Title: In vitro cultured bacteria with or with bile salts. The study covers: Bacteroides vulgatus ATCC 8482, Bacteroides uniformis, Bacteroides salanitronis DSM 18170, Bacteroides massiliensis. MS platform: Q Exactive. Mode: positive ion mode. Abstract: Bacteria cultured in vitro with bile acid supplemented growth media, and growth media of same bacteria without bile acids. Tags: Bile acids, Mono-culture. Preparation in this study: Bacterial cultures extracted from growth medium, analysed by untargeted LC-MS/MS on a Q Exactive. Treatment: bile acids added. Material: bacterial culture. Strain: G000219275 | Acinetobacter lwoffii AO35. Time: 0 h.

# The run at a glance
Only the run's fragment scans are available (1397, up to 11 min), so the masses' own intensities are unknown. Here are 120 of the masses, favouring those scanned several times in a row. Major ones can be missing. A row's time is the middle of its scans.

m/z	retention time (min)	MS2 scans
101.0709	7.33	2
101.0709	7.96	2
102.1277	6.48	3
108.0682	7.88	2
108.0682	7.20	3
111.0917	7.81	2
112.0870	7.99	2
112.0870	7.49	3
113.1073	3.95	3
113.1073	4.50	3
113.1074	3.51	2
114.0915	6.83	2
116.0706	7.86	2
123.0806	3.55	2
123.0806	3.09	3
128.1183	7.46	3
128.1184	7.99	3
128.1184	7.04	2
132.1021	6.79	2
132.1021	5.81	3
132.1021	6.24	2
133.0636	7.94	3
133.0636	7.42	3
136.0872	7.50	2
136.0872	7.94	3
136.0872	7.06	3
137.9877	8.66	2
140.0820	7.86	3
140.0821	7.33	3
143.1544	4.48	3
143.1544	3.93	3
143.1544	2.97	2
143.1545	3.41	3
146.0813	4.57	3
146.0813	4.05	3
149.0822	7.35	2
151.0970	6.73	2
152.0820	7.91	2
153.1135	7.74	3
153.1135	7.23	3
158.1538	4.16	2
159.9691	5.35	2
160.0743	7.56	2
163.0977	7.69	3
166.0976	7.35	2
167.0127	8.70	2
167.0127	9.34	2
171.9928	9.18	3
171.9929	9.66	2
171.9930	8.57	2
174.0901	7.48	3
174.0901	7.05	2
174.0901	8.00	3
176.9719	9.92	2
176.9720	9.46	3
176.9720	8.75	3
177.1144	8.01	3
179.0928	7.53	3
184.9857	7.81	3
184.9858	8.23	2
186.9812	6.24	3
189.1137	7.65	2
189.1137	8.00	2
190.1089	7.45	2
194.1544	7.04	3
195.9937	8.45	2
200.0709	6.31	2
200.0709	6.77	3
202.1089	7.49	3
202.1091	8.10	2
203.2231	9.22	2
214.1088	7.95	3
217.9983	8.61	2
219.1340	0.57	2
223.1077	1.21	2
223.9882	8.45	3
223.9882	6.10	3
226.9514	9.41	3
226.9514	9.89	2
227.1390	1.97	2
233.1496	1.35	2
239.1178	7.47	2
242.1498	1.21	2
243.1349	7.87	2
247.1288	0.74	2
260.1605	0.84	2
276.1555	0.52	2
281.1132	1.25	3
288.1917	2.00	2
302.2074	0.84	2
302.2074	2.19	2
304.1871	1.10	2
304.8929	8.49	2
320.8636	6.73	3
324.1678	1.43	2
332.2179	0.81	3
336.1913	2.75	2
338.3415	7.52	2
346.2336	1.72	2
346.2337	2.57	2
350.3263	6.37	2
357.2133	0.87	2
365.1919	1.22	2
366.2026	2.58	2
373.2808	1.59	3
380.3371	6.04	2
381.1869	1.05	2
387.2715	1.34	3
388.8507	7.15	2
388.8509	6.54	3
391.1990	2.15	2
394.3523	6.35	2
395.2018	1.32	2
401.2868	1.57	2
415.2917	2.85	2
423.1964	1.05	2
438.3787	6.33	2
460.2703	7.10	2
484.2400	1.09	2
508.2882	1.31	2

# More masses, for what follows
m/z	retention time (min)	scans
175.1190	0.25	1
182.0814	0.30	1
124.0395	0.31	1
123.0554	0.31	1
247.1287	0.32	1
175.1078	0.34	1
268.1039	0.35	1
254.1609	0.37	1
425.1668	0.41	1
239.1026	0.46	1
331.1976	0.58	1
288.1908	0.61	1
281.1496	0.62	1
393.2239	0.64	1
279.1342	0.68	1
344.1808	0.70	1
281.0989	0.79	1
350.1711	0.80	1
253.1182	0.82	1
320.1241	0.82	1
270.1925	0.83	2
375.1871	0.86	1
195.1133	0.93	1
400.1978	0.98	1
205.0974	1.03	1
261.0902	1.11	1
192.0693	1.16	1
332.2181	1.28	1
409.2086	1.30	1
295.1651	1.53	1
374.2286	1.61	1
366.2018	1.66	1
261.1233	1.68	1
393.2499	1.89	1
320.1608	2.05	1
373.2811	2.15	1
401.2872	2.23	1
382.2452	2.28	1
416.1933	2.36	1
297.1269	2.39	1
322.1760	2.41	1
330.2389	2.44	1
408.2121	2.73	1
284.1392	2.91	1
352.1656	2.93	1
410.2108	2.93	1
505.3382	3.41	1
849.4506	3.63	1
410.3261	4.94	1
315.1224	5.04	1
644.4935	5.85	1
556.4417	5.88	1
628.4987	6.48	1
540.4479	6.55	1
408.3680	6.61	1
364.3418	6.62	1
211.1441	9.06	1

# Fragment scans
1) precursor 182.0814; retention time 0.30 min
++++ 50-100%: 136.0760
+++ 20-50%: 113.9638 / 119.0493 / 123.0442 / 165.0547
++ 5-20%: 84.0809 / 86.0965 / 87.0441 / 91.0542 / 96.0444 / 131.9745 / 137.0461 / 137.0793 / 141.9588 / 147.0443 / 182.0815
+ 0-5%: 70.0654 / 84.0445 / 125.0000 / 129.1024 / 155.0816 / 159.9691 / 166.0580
Formula C9H11NO3, ion [M+H]+. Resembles Tyrosine (c1(O)ccc(CC(N)C(=O)O)cc1) but not peak for peak; possibly an isomer.
Peak assignments: 182.0815 = C9H12NO3+ precursor | 165.0547 = C9H9O3+ loss of NH3 | 147.0443 = C9H7O2+ loss of H2O + NH3 | 136.0760 = C8H10NO+ loss of CH2O2 | 123.0442 = C7H7O2+ loss of C2H5NO | 119.0493 = C8H7O+ loss of CH5NO2 | 91.0542 = C7H7+ loss of C2H5NO3

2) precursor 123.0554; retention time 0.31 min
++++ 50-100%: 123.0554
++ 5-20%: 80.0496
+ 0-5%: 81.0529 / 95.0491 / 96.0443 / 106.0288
[M+H]+ of C6H6N2O, probably Nicotinamide, NC(=O)c1cccnc1. Class: Pyridines and derivatives.
Peak assignments: 123.0554 = C6H7N2O+ precursor | 106.0288 = C6H4NO+ loss of NH3 | 96.0443 = C5H6NO+ loss of HCN | 80.0496 = C5H6N+ loss of HNCO
Candidates for C6H6N2O [M+H]+, with the chance of each: Nicotinamide, NC(=O)c1cccnc1 88% | something else 12%

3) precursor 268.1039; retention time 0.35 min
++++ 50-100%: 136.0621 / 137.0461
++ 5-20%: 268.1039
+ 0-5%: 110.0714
[M+H]+ of C10H13N5O4, probably Adenosine, Nc1ncnc2c1ncn2C1OC(CO)C(O)C1O. Class: Purine nucleosides.
Peak assignments: 268.1039 = C10H14N5O4+ precursor | 137.0461 = C5H5N4O+ | 136.0621 = C5H6N5+ protonated adenine
Candidates for C10H13N5O4 [M+H]+, with the chance of each: Adenosine, Nc1ncnc2c1ncn2C1OC(CO)C(O)C1O 82% | something else 18%

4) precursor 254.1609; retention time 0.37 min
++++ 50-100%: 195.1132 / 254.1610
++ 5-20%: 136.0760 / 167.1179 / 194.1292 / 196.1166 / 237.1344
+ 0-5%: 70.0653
[M+H]+ of C11H19N5O2; a weak lead is Verpacamide A, NC(N)=NCCCC1NC(=O)C2CCCN2C1=O or something close to it. Class: Carboxylic acids and derivatives.
Peak assignments: 254.1610 = C11H20N5O2+ precursor | 237.1344 = C11H17N4O2+ loss of NH3 | 195.1132 = C10H15N2O2+ loss of CH5N3 | 194.1292 = C10H16N3O+ loss of CH4N2O | 167.1179 = C9H15N2O+ loss of C2H5N3O | 136.0760 = C8H10NO+ | 70.0653 = C4H8N+

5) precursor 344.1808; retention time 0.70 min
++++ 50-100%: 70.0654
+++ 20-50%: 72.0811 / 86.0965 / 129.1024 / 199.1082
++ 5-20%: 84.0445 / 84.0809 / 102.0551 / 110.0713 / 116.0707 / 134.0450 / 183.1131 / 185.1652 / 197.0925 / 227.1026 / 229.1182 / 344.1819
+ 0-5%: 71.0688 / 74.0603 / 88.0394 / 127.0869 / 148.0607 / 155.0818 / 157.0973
[M+H]+ of C15H25N3O6; probably Pro-Glu-Val, CC(C)C(NC(=O)C(CCC(=O)O)NC(=O)C1CCCN1)C(=O)O or a near isomer.
Peak assignments: 344.1819 = C15H26N3O6+ precursor | 229.1182 = C10H17N2O4+ | 227.1026 = C10H15N2O4+ | 199.1082 = C9H15N2O3+ | 197.0925 = C9H13N2O3+ | 185.1652 = C10H21N2O+ | 183.1131 = C9H15N2O2+ | 157.0973 = C7H13N2O2+ | 155.0818 = C7H11N2O2+ | 134.0450 = C4H8NO4+ | 129.1024 = C6H13N2O+ | 127.0869 = C6H11N2O+ | 116.0707 = C5H10NO2+ | 110.0713 = C5H8N3+ | 102.0551 = C4H8NO2+ | 86.0965 = C5H12N+ | 84.0809 = C5H10N+ | 84.0445 = C4H6NO+ | 72.0811 = C4H10N+ | 70.0654 = C4H8N+

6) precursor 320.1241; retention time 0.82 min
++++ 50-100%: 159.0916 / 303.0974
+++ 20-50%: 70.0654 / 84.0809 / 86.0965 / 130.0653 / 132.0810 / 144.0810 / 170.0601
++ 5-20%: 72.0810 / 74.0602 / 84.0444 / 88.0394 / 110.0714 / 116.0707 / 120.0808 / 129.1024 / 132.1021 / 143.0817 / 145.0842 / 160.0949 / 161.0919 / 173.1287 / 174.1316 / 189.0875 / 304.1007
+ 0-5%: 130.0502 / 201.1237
[M+H]+ of C15H17N3O5; probably Tryptophyl-Aspartate, NC(Cc1c[nH]c2ccccc12)C(=O)NC(CC(=O)O)C(=O)O or a near isomer.
Peak assignments: 303.0974 = C15H15N2O5+ loss of NH3 | 189.0875 = C7H13N2O4+ | 170.0601 = C11H8NO+ | 161.0919 = C6H13N2O3+ | 159.0916 = C10H11N2+ | 144.0810 = C10H10N+ | 143.0817 = C6H11N2O2+ | 132.0810 = C9H10N+ | 130.0653 = C9H8N+ | 130.0502 = C5H8NO3+ | 129.1024 = C6H13N2O+ | 120.0808 = C8H10N+ | 116.0707 = C5H10NO2+ | 110.0714 = C5H8N3+ | 88.0394 = C3H6NO2+ | 86.0965 = C5H12N+ | 84.0809 = C5H10N+ | 84.0444 = C4H6NO+ | 74.0602 = C3H8NO+ | 72.0810 = C4H10N+ | 70.0654 = C4H8N+

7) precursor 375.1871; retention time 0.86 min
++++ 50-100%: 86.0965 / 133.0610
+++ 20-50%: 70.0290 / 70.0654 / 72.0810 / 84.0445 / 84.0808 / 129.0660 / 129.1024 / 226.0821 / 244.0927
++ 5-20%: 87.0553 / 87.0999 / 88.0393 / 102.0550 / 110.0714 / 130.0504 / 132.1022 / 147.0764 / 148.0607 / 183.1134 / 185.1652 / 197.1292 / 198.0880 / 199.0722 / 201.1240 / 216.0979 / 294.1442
[M+H]+ of C15H26N4O7; a weak lead is Leu-Asp-Gln, CC(C)CC(N)C(=O)NC(CC(=O)O)C(=O)NC(CCC(N)=O)C(=O)O or something close to it.
Peak assignments: 294.1442 = C14H20N3O4+ | 244.0927 = C9H14N3O5+ | 226.0821 = C9H12N3O4+ | 216.0979 = C8H14N3O4+ | 201.1240 = C9H17N2O3+ | 199.0722 = C8H11N2O4+ | 198.0880 = C8H12N3O3+ | 197.1292 = C10H17N2O2+ | 185.1652 = C10H21N2O+ | 183.1134 = C9H15N2O2+ | 148.0607 = C5H10NO4+ | 147.0764 = C5H11N2O3+ | 133.0610 = C4H9N2O3+ | 132.1022 = C6H14NO2+ | 130.0504 = C5H8NO3+ | 129.1024 = C6H13N2O+ | 129.0660 = C5H9N2O2+ | 110.0714 = C5H8N3+ | 102.0550 = C4H8NO2+ | 88.0393 = C3H6NO2+ | 87.0553 = C3H7N2O+ | 86.0965 = C5H12N+ | 84.0808 = C5H10N+ | 84.0445 = C4H6NO+ | 72.0810 = C4H10N+ | 70.0654 = C4H8N+ | 70.0290 = C3H4NO+

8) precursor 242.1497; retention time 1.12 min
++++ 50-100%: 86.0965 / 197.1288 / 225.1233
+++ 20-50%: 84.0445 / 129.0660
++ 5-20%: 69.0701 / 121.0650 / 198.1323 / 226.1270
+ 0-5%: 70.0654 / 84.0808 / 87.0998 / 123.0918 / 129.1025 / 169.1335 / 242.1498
[M+H]+ of C11H19N3O3; a weak lead is CC(C)CC1NC(=O)C(CCC(N)=O)NC1=O or something close to it. Class: Carboxylic acids and derivatives.
Peak assignments: 242.1498 = C11H20N3O3+ precursor | 225.1233 = C11H17N2O3+ loss of NH3 | 197.1288 = C10H17N2O2+ loss of CH3NO | 169.1335 = C9H17N2O+ loss of C2H3NO2 | 129.0660 = C5H9N2O2+ | 121.0650 = C8H9O+ | 86.0965 = C5H12N+ | 84.0808 = C5H10N+ | 84.0445 = C4H6NO+ | 70.0654 = C4H8N+ | 69.0701 = C5H9+

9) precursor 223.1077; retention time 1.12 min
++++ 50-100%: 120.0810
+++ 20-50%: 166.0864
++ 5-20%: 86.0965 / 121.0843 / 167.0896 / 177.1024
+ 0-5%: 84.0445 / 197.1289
Level 2: Glycyl-L-phenylalanine | C11H14N2O3 | [M+H]+ | NCC(=O)NC(Cc1ccccc1)C(=O)O.
Peak assignments: 177.1024 = C10H13N2O+ loss of CH2O2 | 166.0864 = C9H12NO2+ (*NC(Cc1ccccc1)C(=O)O) | 120.0810 = C8H10N+ phenylalanine immonium

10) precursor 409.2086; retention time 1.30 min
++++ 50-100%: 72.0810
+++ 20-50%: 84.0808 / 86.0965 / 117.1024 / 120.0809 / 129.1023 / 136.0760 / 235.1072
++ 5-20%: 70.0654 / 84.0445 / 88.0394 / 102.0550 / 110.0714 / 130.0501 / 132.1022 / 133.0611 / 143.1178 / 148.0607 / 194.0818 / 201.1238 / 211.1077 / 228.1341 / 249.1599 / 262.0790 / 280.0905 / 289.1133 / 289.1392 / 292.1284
[M+H]+ of C19H28N4O6; a weak lead is Val-Gln-Tyr, CC(C)C(N)C(=O)NC(CCC(N)=O)C(=O)NC(Cc1ccc(O)cc1)C(=O)O or something close to it. This scan alone may not settle the call.
Peak assignments: 292.1284 = C14H18N3O4+ | 289.1392 = C12H21N2O6+ | 249.1599 = C14H21N2O2+ | 235.1072 = C12H15N2O3+ | 228.1341 = C10H18N3O3+ | 211.1077 = C10H15N2O3+ | 201.1238 = C9H17N2O3+ | 194.0818 = C10H12NO3+ | 148.0607 = C5H10NO4+ | 143.1178 = C7H15N2O+ | 136.0760 = C8H10NO+ | 133.0611 = C4H9N2O3+ | 132.1022 = C6H14NO2+ | 130.0501 = C5H8NO3+ | 129.1023 = C6H13N2O+ | 120.0809 = C8H10N+ | 117.1024 = C5H13N2O+ | 110.0714 = C5H8N3+ | 102.0550 = C4H8NO2+ | 88.0394 = C3H6NO2+ | 86.0965 = C5H12N+ | 84.0808 = C5H10N+ | 84.0445 = C4H6NO+ | 72.0810 = C4H10N+ | 70.0654 = C4H8N+
Candidates for C19H28N4O6 [M+H]+, with the chance of each: Val-Gln-Tyr, CC(C)C(N)C(=O)NC(CCC(N)=O)C(=O)NC(Cc1ccc(O)cc1)C(=O)O 33% | something else 67%

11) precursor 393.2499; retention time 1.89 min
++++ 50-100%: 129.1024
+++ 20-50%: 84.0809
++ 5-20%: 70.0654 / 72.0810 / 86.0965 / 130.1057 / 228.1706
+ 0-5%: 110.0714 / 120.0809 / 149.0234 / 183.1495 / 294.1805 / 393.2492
[M+H]+ of C20H32N4O4; a weak lead is Val-Lys-Phe, CC(C)C(N)C(=O)NC(CCCCN)C(=O)NC(Cc1ccccc1)C(=O)O or something close to it. Class: Polypeptides.
Peak assignments: 393.2492 = C20H33N4O4+ precursor | 294.1805 = C15H24N3O3+ loss of C5H9NO | 228.1706 = C11H22N3O2+ | 149.0234 = C8H5O3+ | 129.1024 = C6H13N2O+ | 86.0965 = C5H12N+ | 84.0809 = C5H10N+ | 72.0810 = C4H10N+ | 70.0654 = C4H8N+

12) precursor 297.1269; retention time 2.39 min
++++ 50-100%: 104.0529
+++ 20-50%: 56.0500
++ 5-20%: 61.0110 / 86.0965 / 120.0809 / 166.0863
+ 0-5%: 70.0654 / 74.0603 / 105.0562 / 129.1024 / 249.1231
[M+H]+ of H-Met-Phe-OH (C14H20N2O3S); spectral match. C(Cc1ccccc1)(NC(=O)C(N)CCSC)C(=O)O. Compound class: Organic acids and derivatives > Carboxylic acids and derivatives.
Peak assignments: 249.1231 = C13H17N2O3+ loss of CH4S | 166.0863 = C9H12NO2+ (*NC(Cc1ccccc1)C(=O)O) | 120.0809 = C8H10N+ phenylalanine immonium | 104.0529 = C4H10NS+ (*C(N)CCSC) | 86.0965 = C5H12N+ | 74.0603 = C3H8NO+ | 70.0654 = C4H8N+ | 61.0110 = C2H5S+ | 56.0500 = C3H6N+

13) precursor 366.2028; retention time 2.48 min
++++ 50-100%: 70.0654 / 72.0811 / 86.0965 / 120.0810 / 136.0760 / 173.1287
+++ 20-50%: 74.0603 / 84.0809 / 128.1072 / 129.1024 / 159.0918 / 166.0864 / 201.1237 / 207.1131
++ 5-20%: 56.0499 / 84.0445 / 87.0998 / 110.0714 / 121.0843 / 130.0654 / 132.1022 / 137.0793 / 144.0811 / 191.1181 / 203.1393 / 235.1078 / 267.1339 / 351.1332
[M+H]+ of C18H27N3O5; a weak lead is Ser-Ile-Phe, CCC(C)C(NC(=O)C(N)CO)C(=O)NC(Cc1ccccc1)C(=O)O or something close to it.
Peak assignments: 267.1339 = C13H19N2O4+ loss of C5H9NO | 235.1078 = C12H15N2O3+ | 207.1131 = C11H15N2O2+ | 203.1393 = C9H19N2O3+ | 201.1237 = C9H17N2O3+ | 191.1181 = C11H15N2O+ | 173.1287 = C8H17N2O2+ | 166.0864 = C9H12NO2+ | 159.0918 = C10H11N2+ | 144.0811 = C10H10N+ | 136.0760 = C8H10NO+ | 132.1022 = C6H14NO2+ | 130.0654 = C9H8N+ | 129.1024 = C6H13N2O+ | 128.1072 = C7H14NO+ | 120.0810 = C8H10N+ | 110.0714 = C5H8N3+ | 86.0965 = C5H12N+ | 84.0809 = C5H10N+ | 84.0445 = C4H6NO+ | 74.0603 = C3H8NO+ | 72.0811 = C4H10N+ | 70.0654 = C4H8N+ | 56.0499 = C3H6N+

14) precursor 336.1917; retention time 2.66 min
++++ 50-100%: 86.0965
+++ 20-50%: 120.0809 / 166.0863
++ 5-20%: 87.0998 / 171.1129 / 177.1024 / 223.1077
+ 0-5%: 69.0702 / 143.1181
[M+H]+ of C17H25N3O4; a weak lead is Ile-Gly-Phe, CCC(C)C(N)C(=O)NCC(=O)NC(Cc1ccccc1)C(=O)O or something close to it. Class: Polypeptides.
Peak assignments: 223.1077 = C11H15N2O3+ | 177.1024 = C10H13N2O+ | 171.1129 = C8H15N2O2+ | 166.0863 = C9H12NO2+ | 143.1181 = C7H15N2O+ | 120.0809 = C8H10N+ | 86.0965 = C5H12N+ | 69.0702 = C5H9+

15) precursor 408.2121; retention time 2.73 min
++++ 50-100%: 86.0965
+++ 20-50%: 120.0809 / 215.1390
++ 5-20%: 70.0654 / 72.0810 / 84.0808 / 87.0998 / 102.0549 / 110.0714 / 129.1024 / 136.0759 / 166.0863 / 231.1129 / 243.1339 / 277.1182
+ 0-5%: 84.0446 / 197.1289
[M+H]+ of C20H29N3O6; a weak lead is Ile-Glu-Phe, CCC(C)C(N)C(=O)NC(CCC(=O)O)C(=O)NC(Cc1ccccc1)C(=O)O or something close to it.
Peak assignments: 277.1182 = C14H17N2O4+ | 243.1339 = C11H19N2O4+ | 231.1129 = C13H15N2O2+ | 215.1390 = C10H19N2O3+ | 166.0863 = C9H12NO2+ | 136.0759 = C8H10NO+ | 129.1024 = C6H13N2O+ | 120.0809 = C8H10N+ | 110.0714 = C5H8N3+ | 102.0549 = C4H8NO2+ | 86.0965 = C5H12N+ | 84.0808 = C5H10N+ | 72.0810 = C4H10N+ | 70.0654 = C4H8N+
Candidates for C20H29N3O6 [M+H]+, with the chance of each: Ile-Glu-Phe, CCC(C)C(N)C(=O)NC(CCC(=O)O)C(=O)NC(Cc1ccccc1)C(=O)O 34% | Leu-Glu-Phe, CC(C)CC(N)C(=O)NC(CCC(=O)O)C(=O)NC(Cc1ccccc1)C(=O)O 9% | Glu-Ile-Phe, CCC(C)C(NC(=O)C(N)CCC(=O)O)C(=O)NC(Cc1ccccc1)C(=O)O 4% | something else 53%

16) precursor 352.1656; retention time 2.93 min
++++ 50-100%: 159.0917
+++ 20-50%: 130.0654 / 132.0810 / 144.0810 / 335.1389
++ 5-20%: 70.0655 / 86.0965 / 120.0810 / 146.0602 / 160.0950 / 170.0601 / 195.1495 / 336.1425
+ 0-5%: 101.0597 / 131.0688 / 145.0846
[M+H]+ of Trp-Phe (C20H21N3O3); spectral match. NC(Cc1c[nH]c2ccccc12)C(=O)NC(Cc1ccccc1)C(=O)O. (Organic acids and derivatives / Carboxylic acids and derivatives).
Peak assignments: 335.1389 = C20H19N2O3+ loss of NH3 | 170.0601 = C11H8NO+ | 159.0917 = C10H11N2+ tryptophan immonium | 146.0602 = C9H8NO+ | 144.0810 = C10H10N+ | 132.0810 = C9H10N+ (*Cc1c[nH]c2ccccc12) | 130.0654 = C9H8N+ indolylmethyl (quinolinium) | 120.0810 = C8H10N+ phenylalanine immonium

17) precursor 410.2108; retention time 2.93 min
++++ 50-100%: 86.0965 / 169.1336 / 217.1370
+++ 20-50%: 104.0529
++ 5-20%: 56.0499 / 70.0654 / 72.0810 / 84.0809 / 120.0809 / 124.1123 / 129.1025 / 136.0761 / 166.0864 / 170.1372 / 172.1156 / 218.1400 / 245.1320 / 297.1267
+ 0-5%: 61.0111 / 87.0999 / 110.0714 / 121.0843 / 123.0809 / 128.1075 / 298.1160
[M+H]+ of C20H31N3O4S; a weak lead is Ile-Met-Phe, CCC(C)C(N)C(=O)NC(CCSC)C(=O)NC(Cc1ccccc1)C(=O)O or something close to it.
Peak assignments: 297.1267 = C14H21N2O3S+ | 217.1370 = C10H21N2OS+ | 172.1156 = C9H18NS+ | 169.1336 = C9H17N2O+ | 166.0864 = C9H12NO2+ | 136.0761 = C8H10NO+ | 129.1025 = C6H13N2O+ | 128.1075 = C7H14NO+ | 124.1123 = C8H14N+ | 120.0809 = C8H10N+ | 110.0714 = C5H8N3+ | 104.0529 = C4H10NS+ | 86.0965 = C5H12N+ | 84.0809 = C5H10N+ | 72.0810 = C4H10N+ | 70.0654 = C4H8N+ | 56.0499 = C3H6N+
Candidates for C20H31N3O4S [M+H]+, with the chance of each: Ile-Met-Phe, CCC(C)C(N)C(=O)NC(CCSC)C(=O)NC(Cc1ccccc1)C(=O)O 13% | Leu-Met-Phe, CSCCC(NC(=O)C(N)CC(C)C)C(=O)NC(Cc1ccccc1)C(=O)O 7% | something else 80%

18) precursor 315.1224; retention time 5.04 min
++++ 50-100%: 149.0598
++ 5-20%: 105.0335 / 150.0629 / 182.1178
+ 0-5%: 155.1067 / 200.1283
[M+H]+ of C18H18O5, probably Diethylene glycol dibenzoate, O=C(OCCOCCOC(=O)c1ccccc1)c1ccccc1.
Peak assignments: 149.0598 = C9H9O2+ (*CCOC(=O)c1ccccc1) | 105.0335 = C7H5O+ benzoyl
Candidates for C18H18O5 [M+H]+, with the chance of each: Diethylene glycol dibenzoate, O=C(OCCOCCOC(=O)c1ccccc1)c1ccccc1 81% | something else 19%

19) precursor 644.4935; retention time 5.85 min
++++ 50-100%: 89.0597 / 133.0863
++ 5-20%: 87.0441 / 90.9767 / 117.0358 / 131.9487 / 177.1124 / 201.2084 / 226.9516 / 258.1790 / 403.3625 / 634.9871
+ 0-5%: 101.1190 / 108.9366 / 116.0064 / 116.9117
[M+NH4]+ of C32H66O11; a weak lead is CCCCCCCCCCCCOCCOCCOCCOCCOCCOCCOCCOCCOCCOCCO or something close to it. Class: Organooxygen compounds.
Peak assignments: 177.1124 = C8H17O4+ | 133.0863 = C6H13O3+ | 89.0597 = C4H9O2+ | 87.0441 = C4H7O2+

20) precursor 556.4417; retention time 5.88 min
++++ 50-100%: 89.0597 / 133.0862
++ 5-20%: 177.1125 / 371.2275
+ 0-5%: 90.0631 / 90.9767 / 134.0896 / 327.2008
[M+NH4]+ of C28H58O9; probably Octaethylene glycol monododecyl ether, CCCCCCCCCCCCOCCOCCOCCOCCOCCOCCOCCOCCO or a near isomer. Class: Organooxygen compounds.
Peak assignments: 371.2275 = C16H35O9+ | 177.1125 = C8H17O4+ | 133.0862 = C6H13O3+ | 89.0597 = C4H9O2+

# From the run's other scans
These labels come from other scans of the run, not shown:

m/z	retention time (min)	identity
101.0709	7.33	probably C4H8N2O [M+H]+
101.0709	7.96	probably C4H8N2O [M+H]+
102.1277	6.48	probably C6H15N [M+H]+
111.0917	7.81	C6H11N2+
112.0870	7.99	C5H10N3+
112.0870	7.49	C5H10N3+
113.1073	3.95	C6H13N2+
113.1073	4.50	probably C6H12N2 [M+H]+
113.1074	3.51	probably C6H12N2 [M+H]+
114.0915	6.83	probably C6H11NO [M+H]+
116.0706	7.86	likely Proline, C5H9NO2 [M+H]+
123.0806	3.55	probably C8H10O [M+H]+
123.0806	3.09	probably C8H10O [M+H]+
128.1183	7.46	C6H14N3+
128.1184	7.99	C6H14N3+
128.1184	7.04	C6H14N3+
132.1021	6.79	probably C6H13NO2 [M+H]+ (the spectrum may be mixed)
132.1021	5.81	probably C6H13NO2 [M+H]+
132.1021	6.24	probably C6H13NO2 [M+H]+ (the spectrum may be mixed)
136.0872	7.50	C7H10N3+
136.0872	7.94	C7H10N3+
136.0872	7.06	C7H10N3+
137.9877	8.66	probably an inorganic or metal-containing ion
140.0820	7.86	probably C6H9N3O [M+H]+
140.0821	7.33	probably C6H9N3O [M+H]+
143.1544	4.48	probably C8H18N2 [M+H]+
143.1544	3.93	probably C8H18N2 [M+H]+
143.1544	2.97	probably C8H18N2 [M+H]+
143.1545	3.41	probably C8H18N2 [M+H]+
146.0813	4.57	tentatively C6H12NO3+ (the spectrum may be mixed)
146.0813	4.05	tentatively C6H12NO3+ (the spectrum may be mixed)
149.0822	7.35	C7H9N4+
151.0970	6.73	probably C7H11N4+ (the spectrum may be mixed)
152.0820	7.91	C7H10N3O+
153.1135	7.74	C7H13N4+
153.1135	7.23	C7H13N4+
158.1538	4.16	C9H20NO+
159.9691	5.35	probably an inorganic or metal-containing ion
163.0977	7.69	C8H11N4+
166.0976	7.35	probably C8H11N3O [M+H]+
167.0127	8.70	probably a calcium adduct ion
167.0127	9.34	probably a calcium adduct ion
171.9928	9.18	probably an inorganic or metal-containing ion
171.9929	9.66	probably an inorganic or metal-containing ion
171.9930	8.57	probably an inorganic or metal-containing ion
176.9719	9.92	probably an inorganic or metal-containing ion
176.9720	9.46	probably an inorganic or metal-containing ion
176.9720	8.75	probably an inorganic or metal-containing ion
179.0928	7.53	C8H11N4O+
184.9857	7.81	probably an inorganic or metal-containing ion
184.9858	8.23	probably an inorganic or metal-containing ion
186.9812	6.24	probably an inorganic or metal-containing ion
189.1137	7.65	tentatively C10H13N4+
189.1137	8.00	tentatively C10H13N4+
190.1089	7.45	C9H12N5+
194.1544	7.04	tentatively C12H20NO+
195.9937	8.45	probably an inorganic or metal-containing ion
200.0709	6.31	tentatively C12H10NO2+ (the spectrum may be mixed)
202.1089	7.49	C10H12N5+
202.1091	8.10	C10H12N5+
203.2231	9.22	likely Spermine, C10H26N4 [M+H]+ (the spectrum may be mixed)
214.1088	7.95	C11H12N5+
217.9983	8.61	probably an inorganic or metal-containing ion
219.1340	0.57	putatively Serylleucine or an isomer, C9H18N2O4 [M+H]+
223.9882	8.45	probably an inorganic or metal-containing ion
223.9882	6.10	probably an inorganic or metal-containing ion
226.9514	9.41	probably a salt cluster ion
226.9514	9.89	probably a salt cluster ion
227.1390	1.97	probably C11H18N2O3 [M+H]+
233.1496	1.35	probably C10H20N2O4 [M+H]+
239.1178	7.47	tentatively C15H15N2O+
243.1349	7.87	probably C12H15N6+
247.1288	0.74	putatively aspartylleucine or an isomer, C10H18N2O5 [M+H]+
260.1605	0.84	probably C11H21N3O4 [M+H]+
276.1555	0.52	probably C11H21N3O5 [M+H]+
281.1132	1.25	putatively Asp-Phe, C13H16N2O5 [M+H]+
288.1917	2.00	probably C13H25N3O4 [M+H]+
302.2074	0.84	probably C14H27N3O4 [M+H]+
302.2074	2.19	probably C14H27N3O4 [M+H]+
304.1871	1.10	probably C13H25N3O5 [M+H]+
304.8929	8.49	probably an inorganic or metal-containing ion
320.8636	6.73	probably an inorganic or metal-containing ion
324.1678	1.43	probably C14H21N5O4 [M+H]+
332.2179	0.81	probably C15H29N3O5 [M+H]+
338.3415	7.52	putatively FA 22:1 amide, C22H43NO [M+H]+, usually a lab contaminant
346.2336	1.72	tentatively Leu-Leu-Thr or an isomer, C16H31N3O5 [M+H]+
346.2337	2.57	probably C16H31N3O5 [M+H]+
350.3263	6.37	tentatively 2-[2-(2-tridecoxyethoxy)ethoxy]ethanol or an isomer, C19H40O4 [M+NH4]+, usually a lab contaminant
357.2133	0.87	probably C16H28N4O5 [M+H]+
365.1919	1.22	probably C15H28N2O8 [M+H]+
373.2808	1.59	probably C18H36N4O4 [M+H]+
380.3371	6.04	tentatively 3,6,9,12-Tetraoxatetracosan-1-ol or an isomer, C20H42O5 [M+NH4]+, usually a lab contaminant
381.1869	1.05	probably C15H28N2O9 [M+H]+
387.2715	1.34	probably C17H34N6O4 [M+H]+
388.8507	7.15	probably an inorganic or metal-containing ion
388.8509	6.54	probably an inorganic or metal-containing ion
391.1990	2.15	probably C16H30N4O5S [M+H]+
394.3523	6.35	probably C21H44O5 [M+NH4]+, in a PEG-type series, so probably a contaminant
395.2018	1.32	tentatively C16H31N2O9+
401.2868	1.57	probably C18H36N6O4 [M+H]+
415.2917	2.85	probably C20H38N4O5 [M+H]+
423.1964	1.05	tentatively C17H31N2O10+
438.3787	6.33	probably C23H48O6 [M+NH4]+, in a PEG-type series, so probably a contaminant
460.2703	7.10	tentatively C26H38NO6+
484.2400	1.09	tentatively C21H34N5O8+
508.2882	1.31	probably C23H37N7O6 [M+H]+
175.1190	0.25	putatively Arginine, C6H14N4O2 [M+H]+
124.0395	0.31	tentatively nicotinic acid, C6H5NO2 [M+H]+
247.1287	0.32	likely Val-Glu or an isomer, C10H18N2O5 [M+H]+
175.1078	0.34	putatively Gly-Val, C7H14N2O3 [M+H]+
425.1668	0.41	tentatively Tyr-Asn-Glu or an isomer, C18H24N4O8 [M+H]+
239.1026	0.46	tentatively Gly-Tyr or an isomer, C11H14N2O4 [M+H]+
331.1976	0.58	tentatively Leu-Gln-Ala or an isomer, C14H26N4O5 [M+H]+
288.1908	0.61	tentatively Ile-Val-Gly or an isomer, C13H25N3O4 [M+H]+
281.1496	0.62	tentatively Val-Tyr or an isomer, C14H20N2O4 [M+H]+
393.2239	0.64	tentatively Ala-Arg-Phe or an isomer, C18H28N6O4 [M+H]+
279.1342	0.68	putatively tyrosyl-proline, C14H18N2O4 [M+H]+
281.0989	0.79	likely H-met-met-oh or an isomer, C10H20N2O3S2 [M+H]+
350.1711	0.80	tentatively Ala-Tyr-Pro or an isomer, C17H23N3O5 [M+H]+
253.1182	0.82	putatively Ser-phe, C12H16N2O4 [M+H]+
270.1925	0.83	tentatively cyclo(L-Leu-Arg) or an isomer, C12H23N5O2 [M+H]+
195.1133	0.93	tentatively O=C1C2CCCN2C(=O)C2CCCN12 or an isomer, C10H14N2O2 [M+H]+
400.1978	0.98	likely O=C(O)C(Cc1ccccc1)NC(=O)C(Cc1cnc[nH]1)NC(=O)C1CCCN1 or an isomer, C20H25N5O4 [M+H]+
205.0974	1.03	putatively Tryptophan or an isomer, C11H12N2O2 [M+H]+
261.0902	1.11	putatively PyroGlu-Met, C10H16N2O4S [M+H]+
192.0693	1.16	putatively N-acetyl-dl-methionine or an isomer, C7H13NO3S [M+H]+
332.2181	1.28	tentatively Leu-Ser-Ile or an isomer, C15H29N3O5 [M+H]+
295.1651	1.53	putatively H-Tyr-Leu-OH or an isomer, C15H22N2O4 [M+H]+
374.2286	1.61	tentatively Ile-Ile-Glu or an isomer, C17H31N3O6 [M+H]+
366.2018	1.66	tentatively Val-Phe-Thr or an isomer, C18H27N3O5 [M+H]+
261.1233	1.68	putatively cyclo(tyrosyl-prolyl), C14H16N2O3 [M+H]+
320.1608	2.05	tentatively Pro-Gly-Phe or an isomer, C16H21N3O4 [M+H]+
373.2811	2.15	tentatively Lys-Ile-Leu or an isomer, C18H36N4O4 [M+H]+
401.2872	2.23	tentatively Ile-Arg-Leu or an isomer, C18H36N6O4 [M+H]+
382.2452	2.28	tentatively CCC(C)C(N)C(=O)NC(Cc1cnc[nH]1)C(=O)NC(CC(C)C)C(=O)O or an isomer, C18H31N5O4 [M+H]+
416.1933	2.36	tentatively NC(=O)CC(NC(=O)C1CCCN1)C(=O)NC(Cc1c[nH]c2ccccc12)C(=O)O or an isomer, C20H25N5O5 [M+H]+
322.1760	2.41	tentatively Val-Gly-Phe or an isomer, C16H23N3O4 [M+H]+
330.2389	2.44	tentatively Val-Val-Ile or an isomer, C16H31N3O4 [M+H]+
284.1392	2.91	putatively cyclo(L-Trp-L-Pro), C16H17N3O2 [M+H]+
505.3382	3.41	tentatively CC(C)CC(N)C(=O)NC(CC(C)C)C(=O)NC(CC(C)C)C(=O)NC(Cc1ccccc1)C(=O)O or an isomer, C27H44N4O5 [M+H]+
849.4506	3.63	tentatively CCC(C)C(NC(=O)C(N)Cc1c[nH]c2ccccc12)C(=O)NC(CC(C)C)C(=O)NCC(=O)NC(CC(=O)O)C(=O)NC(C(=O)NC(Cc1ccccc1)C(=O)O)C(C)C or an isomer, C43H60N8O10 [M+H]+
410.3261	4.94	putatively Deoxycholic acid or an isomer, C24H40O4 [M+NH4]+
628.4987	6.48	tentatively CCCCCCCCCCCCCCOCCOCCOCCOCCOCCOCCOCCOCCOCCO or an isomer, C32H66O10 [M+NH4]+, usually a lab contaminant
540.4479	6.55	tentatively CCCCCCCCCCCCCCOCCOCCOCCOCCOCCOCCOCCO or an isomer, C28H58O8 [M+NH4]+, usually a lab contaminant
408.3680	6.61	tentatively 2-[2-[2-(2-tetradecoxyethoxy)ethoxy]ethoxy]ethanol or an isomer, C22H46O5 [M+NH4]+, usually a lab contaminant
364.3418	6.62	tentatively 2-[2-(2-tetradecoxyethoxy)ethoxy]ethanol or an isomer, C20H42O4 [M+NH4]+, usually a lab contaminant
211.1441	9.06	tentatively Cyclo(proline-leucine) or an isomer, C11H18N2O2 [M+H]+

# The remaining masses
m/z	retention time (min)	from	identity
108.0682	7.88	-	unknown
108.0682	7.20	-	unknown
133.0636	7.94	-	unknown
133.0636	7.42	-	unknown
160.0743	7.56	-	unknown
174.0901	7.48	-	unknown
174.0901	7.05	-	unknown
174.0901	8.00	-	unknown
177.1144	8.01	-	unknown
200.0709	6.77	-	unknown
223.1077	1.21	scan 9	putatively Glycyl-L-phenylalanine, C11H14N2O3 [M+H]+
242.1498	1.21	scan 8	tentatively CC(C)CC1NC(=O)C(CCC(N)=O)NC1=O or an isomer, C11H19N3O3 [M+H]+
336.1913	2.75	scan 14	tentatively Ile-Gly-Phe or an isomer, C17H25N3O4 [M+H]+
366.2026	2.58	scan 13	tentatively Ser-Ile-Phe or an isomer, C18H27N3O5 [M+H]+
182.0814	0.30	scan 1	tentatively Tyrosine or an isomer, C9H11NO3 [M+H]+
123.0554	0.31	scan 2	likely Nicotinamide, C6H6N2O [M+H]+
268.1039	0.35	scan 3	likely Adenosine, C10H13N5O4 [M+H]+
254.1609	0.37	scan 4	tentatively Verpacamide A or an isomer, C11H19N5O2 [M+H]+
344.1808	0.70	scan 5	likely Pro-Glu-Val or an isomer, C15H25N3O6 [M+H]+
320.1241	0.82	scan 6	likely Tryptophyl-Aspartate or an isomer, C15H17N3O5 [M+H]+
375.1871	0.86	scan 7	tentatively Leu-Asp-Gln or an isomer, C15H26N4O7 [M+H]+
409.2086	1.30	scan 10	tentatively Val-Gln-Tyr or an isomer, C19H28N4O6 [M+H]+
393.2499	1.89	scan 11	tentatively Val-Lys-Phe or an isomer, C20H32N4O4 [M+H]+
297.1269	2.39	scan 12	putatively H-Met-Phe-OH, C14H20N2O3S [M+H]+
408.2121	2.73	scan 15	tentatively Ile-Glu-Phe or an isomer, C20H29N3O6 [M+H]+
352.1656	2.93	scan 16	putatively Trp-Phe, C20H21N3O3 [M+H]+
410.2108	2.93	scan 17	tentatively Ile-Met-Phe or an isomer, C20H31N3O4S [M+H]+
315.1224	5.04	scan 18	likely Diethylene glycol dibenzoate, C18H18O5 [M+H]+, usually a lab contaminant
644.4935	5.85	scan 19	tentatively CCCCCCCCCCCCOCCOCCOCCOCCOCCOCCOCCOCCOCCOCCO or an isomer, C32H66O11 [M+NH4]+, usually a lab contaminant
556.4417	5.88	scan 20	likely Octaethylene glycol monododecyl ether or an isomer, C28H58O9 [M+NH4]+, usually a lab contaminant

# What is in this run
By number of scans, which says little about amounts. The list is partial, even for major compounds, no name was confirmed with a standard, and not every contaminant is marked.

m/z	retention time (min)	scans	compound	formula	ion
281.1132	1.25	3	putatively Asp-Phe	C13H16N2O5	[M+H]+
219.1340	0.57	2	putatively Serylleucine or an isomer	C9H18N2O4	[M+H]+
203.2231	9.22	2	likely Spermine (the spectrum may be mixed)	C10H26N4	[M+H]+
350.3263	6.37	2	tentatively 2-[2-(2-tridecoxyethoxy)ethoxy]ethanol or an isomer, usually a lab contaminant	C19H40O4	[M+NH4]+
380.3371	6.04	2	tentatively 3,6,9,12-Tetraoxatetracosan-1-ol or an isomer, usually a lab contaminant	C20H42O5	[M+NH4]+
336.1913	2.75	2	tentatively Ile-Gly-Phe or an isomer	C17H25N3O4	[M+H]+
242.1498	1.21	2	tentatively CC(C)CC1NC(=O)C(CCC(N)=O)NC1=O or an isomer	C11H19N3O3	[M+H]+
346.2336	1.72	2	tentatively Leu-Leu-Thr or an isomer	C16H31N3O5	[M+H]+
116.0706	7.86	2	likely Proline	C5H9NO2	[M+H]+
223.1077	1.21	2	putatively Glycyl-L-phenylalanine	C11H14N2O3	[M+H]+
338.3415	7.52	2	putatively FA 22:1 amide, usually a lab contaminant	C22H43NO	[M+H]+
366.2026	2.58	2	tentatively Ser-Ile-Phe or an isomer	C18H27N3O5	[M+H]+
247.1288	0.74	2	putatively aspartylleucine or an isomer	C10H18N2O5	[M+H]+
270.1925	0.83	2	tentatively cyclo(L-Leu-Arg) or an isomer	C12H23N5O2	[M+H]+
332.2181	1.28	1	tentatively Leu-Ser-Ile or an isomer	C15H29N3O5	[M+H]+
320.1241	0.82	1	likely Tryptophyl-Aspartate or an isomer	C15H17N3O5	[M+H]+
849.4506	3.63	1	tentatively CCC(C)C(NC(=O)C(N)Cc1c[nH]c2ccccc12)C(=O)NC(CC(C)C)C(=O)NCC(=O)NC(CC(=O)O)C(=O)NC(C(=O)NC(Cc1ccccc1)C(=O)O)C(C)C or an isomer	C43H60N8O10	[M+H]+
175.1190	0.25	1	putatively Arginine	C6H14N4O2	[M+H]+
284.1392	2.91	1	putatively cyclo(L-Trp-L-Pro)	C16H17N3O2	[M+H]+
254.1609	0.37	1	tentatively Verpacamide A or an isomer	C11H19N5O2	[M+H]+
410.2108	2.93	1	tentatively Ile-Met-Phe or an isomer	C20H31N3O4S	[M+H]+
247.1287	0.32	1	likely Val-Glu or an isomer	C10H18N2O5	[M+H]+
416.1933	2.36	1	tentatively NC(=O)CC(NC(=O)C1CCCN1)C(=O)NC(Cc1c[nH]c2ccccc12)C(=O)O or an isomer	C20H25N5O5	[M+H]+
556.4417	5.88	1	likely Octaethylene glycol monododecyl ether or an isomer, usually a lab contaminant	C28H58O9	[M+NH4]+
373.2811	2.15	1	tentatively Lys-Ile-Leu or an isomer	C18H36N4O4	[M+H]+
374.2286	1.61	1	tentatively Ile-Ile-Glu or an isomer	C17H31N3O6	[M+H]+
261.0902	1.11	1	putatively PyroGlu-Met	C10H16N2O4S	[M+H]+
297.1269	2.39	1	putatively H-Met-Phe-OH	C14H20N2O3S	[M+H]+
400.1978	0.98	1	likely O=C(O)C(Cc1ccccc1)NC(=O)C(Cc1cnc[nH]1)NC(=O)C1CCCN1 or an isomer	C20H25N5O4	[M+H]+
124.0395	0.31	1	tentatively nicotinic acid	C6H5NO2	[M+H]+
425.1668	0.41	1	tentatively Tyr-Asn-Glu or an isomer	C18H24N4O8	[M+H]+
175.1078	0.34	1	putatively Gly-Val	C7H14N2O3	[M+H]+
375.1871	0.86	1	tentatively Leu-Asp-Gln or an isomer	C15H26N4O7	[M+H]+
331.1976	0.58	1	tentatively Leu-Gln-Ala or an isomer	C14H26N4O5	[M+H]+
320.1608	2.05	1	tentatively Pro-Gly-Phe or an isomer	C16H21N3O4	[M+H]+
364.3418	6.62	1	tentatively 2-[2-(2-tetradecoxyethoxy)ethoxy]ethanol or an isomer, usually a lab contaminant	C20H42O4	[M+NH4]+
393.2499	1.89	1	tentatively Val-Lys-Phe or an isomer	C20H32N4O4	[M+H]+
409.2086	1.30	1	tentatively Val-Gln-Tyr or an isomer	C19H28N4O6	[M+H]+
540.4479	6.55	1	tentatively CCCCCCCCCCCCCCOCCOCCOCCOCCOCCOCCOCCO or an isomer, usually a lab contaminant	C28H58O8	[M+NH4]+
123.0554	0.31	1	likely Nicotinamide	C6H6N2O	[M+H]+
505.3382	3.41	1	tentatively CC(C)CC(N)C(=O)NC(CC(C)C)C(=O)NC(CC(C)C)C(=O)NC(Cc1ccccc1)C(=O)O or an isomer	C27H44N4O5	[M+H]+
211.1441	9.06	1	tentatively Cyclo(proline-leucine) or an isomer	C11H18N2O2	[M+H]+
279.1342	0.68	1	putatively tyrosyl-proline	C14H18N2O4	[M+H]+
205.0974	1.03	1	putatively Tryptophan or an isomer	C11H12N2O2	[M+H]+
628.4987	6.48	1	tentatively CCCCCCCCCCCCCCOCCOCCOCCOCCOCCOCCOCCOCCOCCO or an isomer, usually a lab contaminant	C32H66O10	[M+NH4]+
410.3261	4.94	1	putatively Deoxycholic acid or an isomer	C24H40O4	[M+NH4]+
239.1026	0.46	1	tentatively Gly-Tyr or an isomer	C11H14N2O4	[M+H]+
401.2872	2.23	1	tentatively Ile-Arg-Leu or an isomer	C18H36N6O4	[M+H]+
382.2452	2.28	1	tentatively CCC(C)C(N)C(=O)NC(Cc1cnc[nH]1)C(=O)NC(CC(C)C)C(=O)O or an isomer	C18H31N5O4	[M+H]+
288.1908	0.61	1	tentatively Ile-Val-Gly or an isomer	C13H25N3O4	[M+H]+
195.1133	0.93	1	tentatively O=C1C2CCCN2C(=O)C2CCCN12 or an isomer	C10H14N2O2	[M+H]+
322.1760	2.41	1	tentatively Val-Gly-Phe or an isomer	C16H23N3O4	[M+H]+
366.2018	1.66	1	tentatively Val-Phe-Thr or an isomer	C18H27N3O5	[M+H]+
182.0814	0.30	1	tentatively Tyrosine or an isomer	C9H11NO3	[M+H]+
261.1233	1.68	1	putatively cyclo(tyrosyl-prolyl)	C14H16N2O3	[M+H]+
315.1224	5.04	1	likely Diethylene glycol dibenzoate, usually a lab contaminant	C18H18O5	[M+H]+
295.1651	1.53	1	putatively H-Tyr-Leu-OH or an isomer	C15H22N2O4	[M+H]+
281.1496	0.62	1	tentatively Val-Tyr or an isomer	C14H20N2O4	[M+H]+
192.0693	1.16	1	putatively N-acetyl-dl-methionine or an isomer	C7H13NO3S	[M+H]+
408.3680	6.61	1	tentatively 2-[2-[2-(2-tetradecoxyethoxy)ethoxy]ethoxy]ethanol or an isomer, usually a lab contaminant	C22H46O5	[M+NH4]+
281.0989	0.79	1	likely H-met-met-oh or an isomer	C10H20N2O3S2	[M+H]+
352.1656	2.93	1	putatively Trp-Phe	C20H21N3O3	[M+H]+
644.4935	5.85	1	tentatively CCCCCCCCCCCCOCCOCCOCCOCCOCCOCCOCCOCCOCCOCCO or an isomer, usually a lab contaminant	C32H66O11	[M+NH4]+
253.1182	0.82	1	putatively Ser-phe	C12H16N2O4	[M+H]+
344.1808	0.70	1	likely Pro-Glu-Val or an isomer	C15H25N3O6	[M+H]+
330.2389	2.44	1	tentatively Val-Val-Ile or an isomer	C16H31N3O4	[M+H]+
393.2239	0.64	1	tentatively Ala-Arg-Phe or an isomer	C18H28N6O4	[M+H]+
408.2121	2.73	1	tentatively Ile-Glu-Phe or an isomer	C20H29N3O6	[M+H]+
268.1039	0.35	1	likely Adenosine	C10H13N5O4	[M+H]+
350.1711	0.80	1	tentatively Ala-Tyr-Pro or an isomer	C17H23N3O5	[M+H]+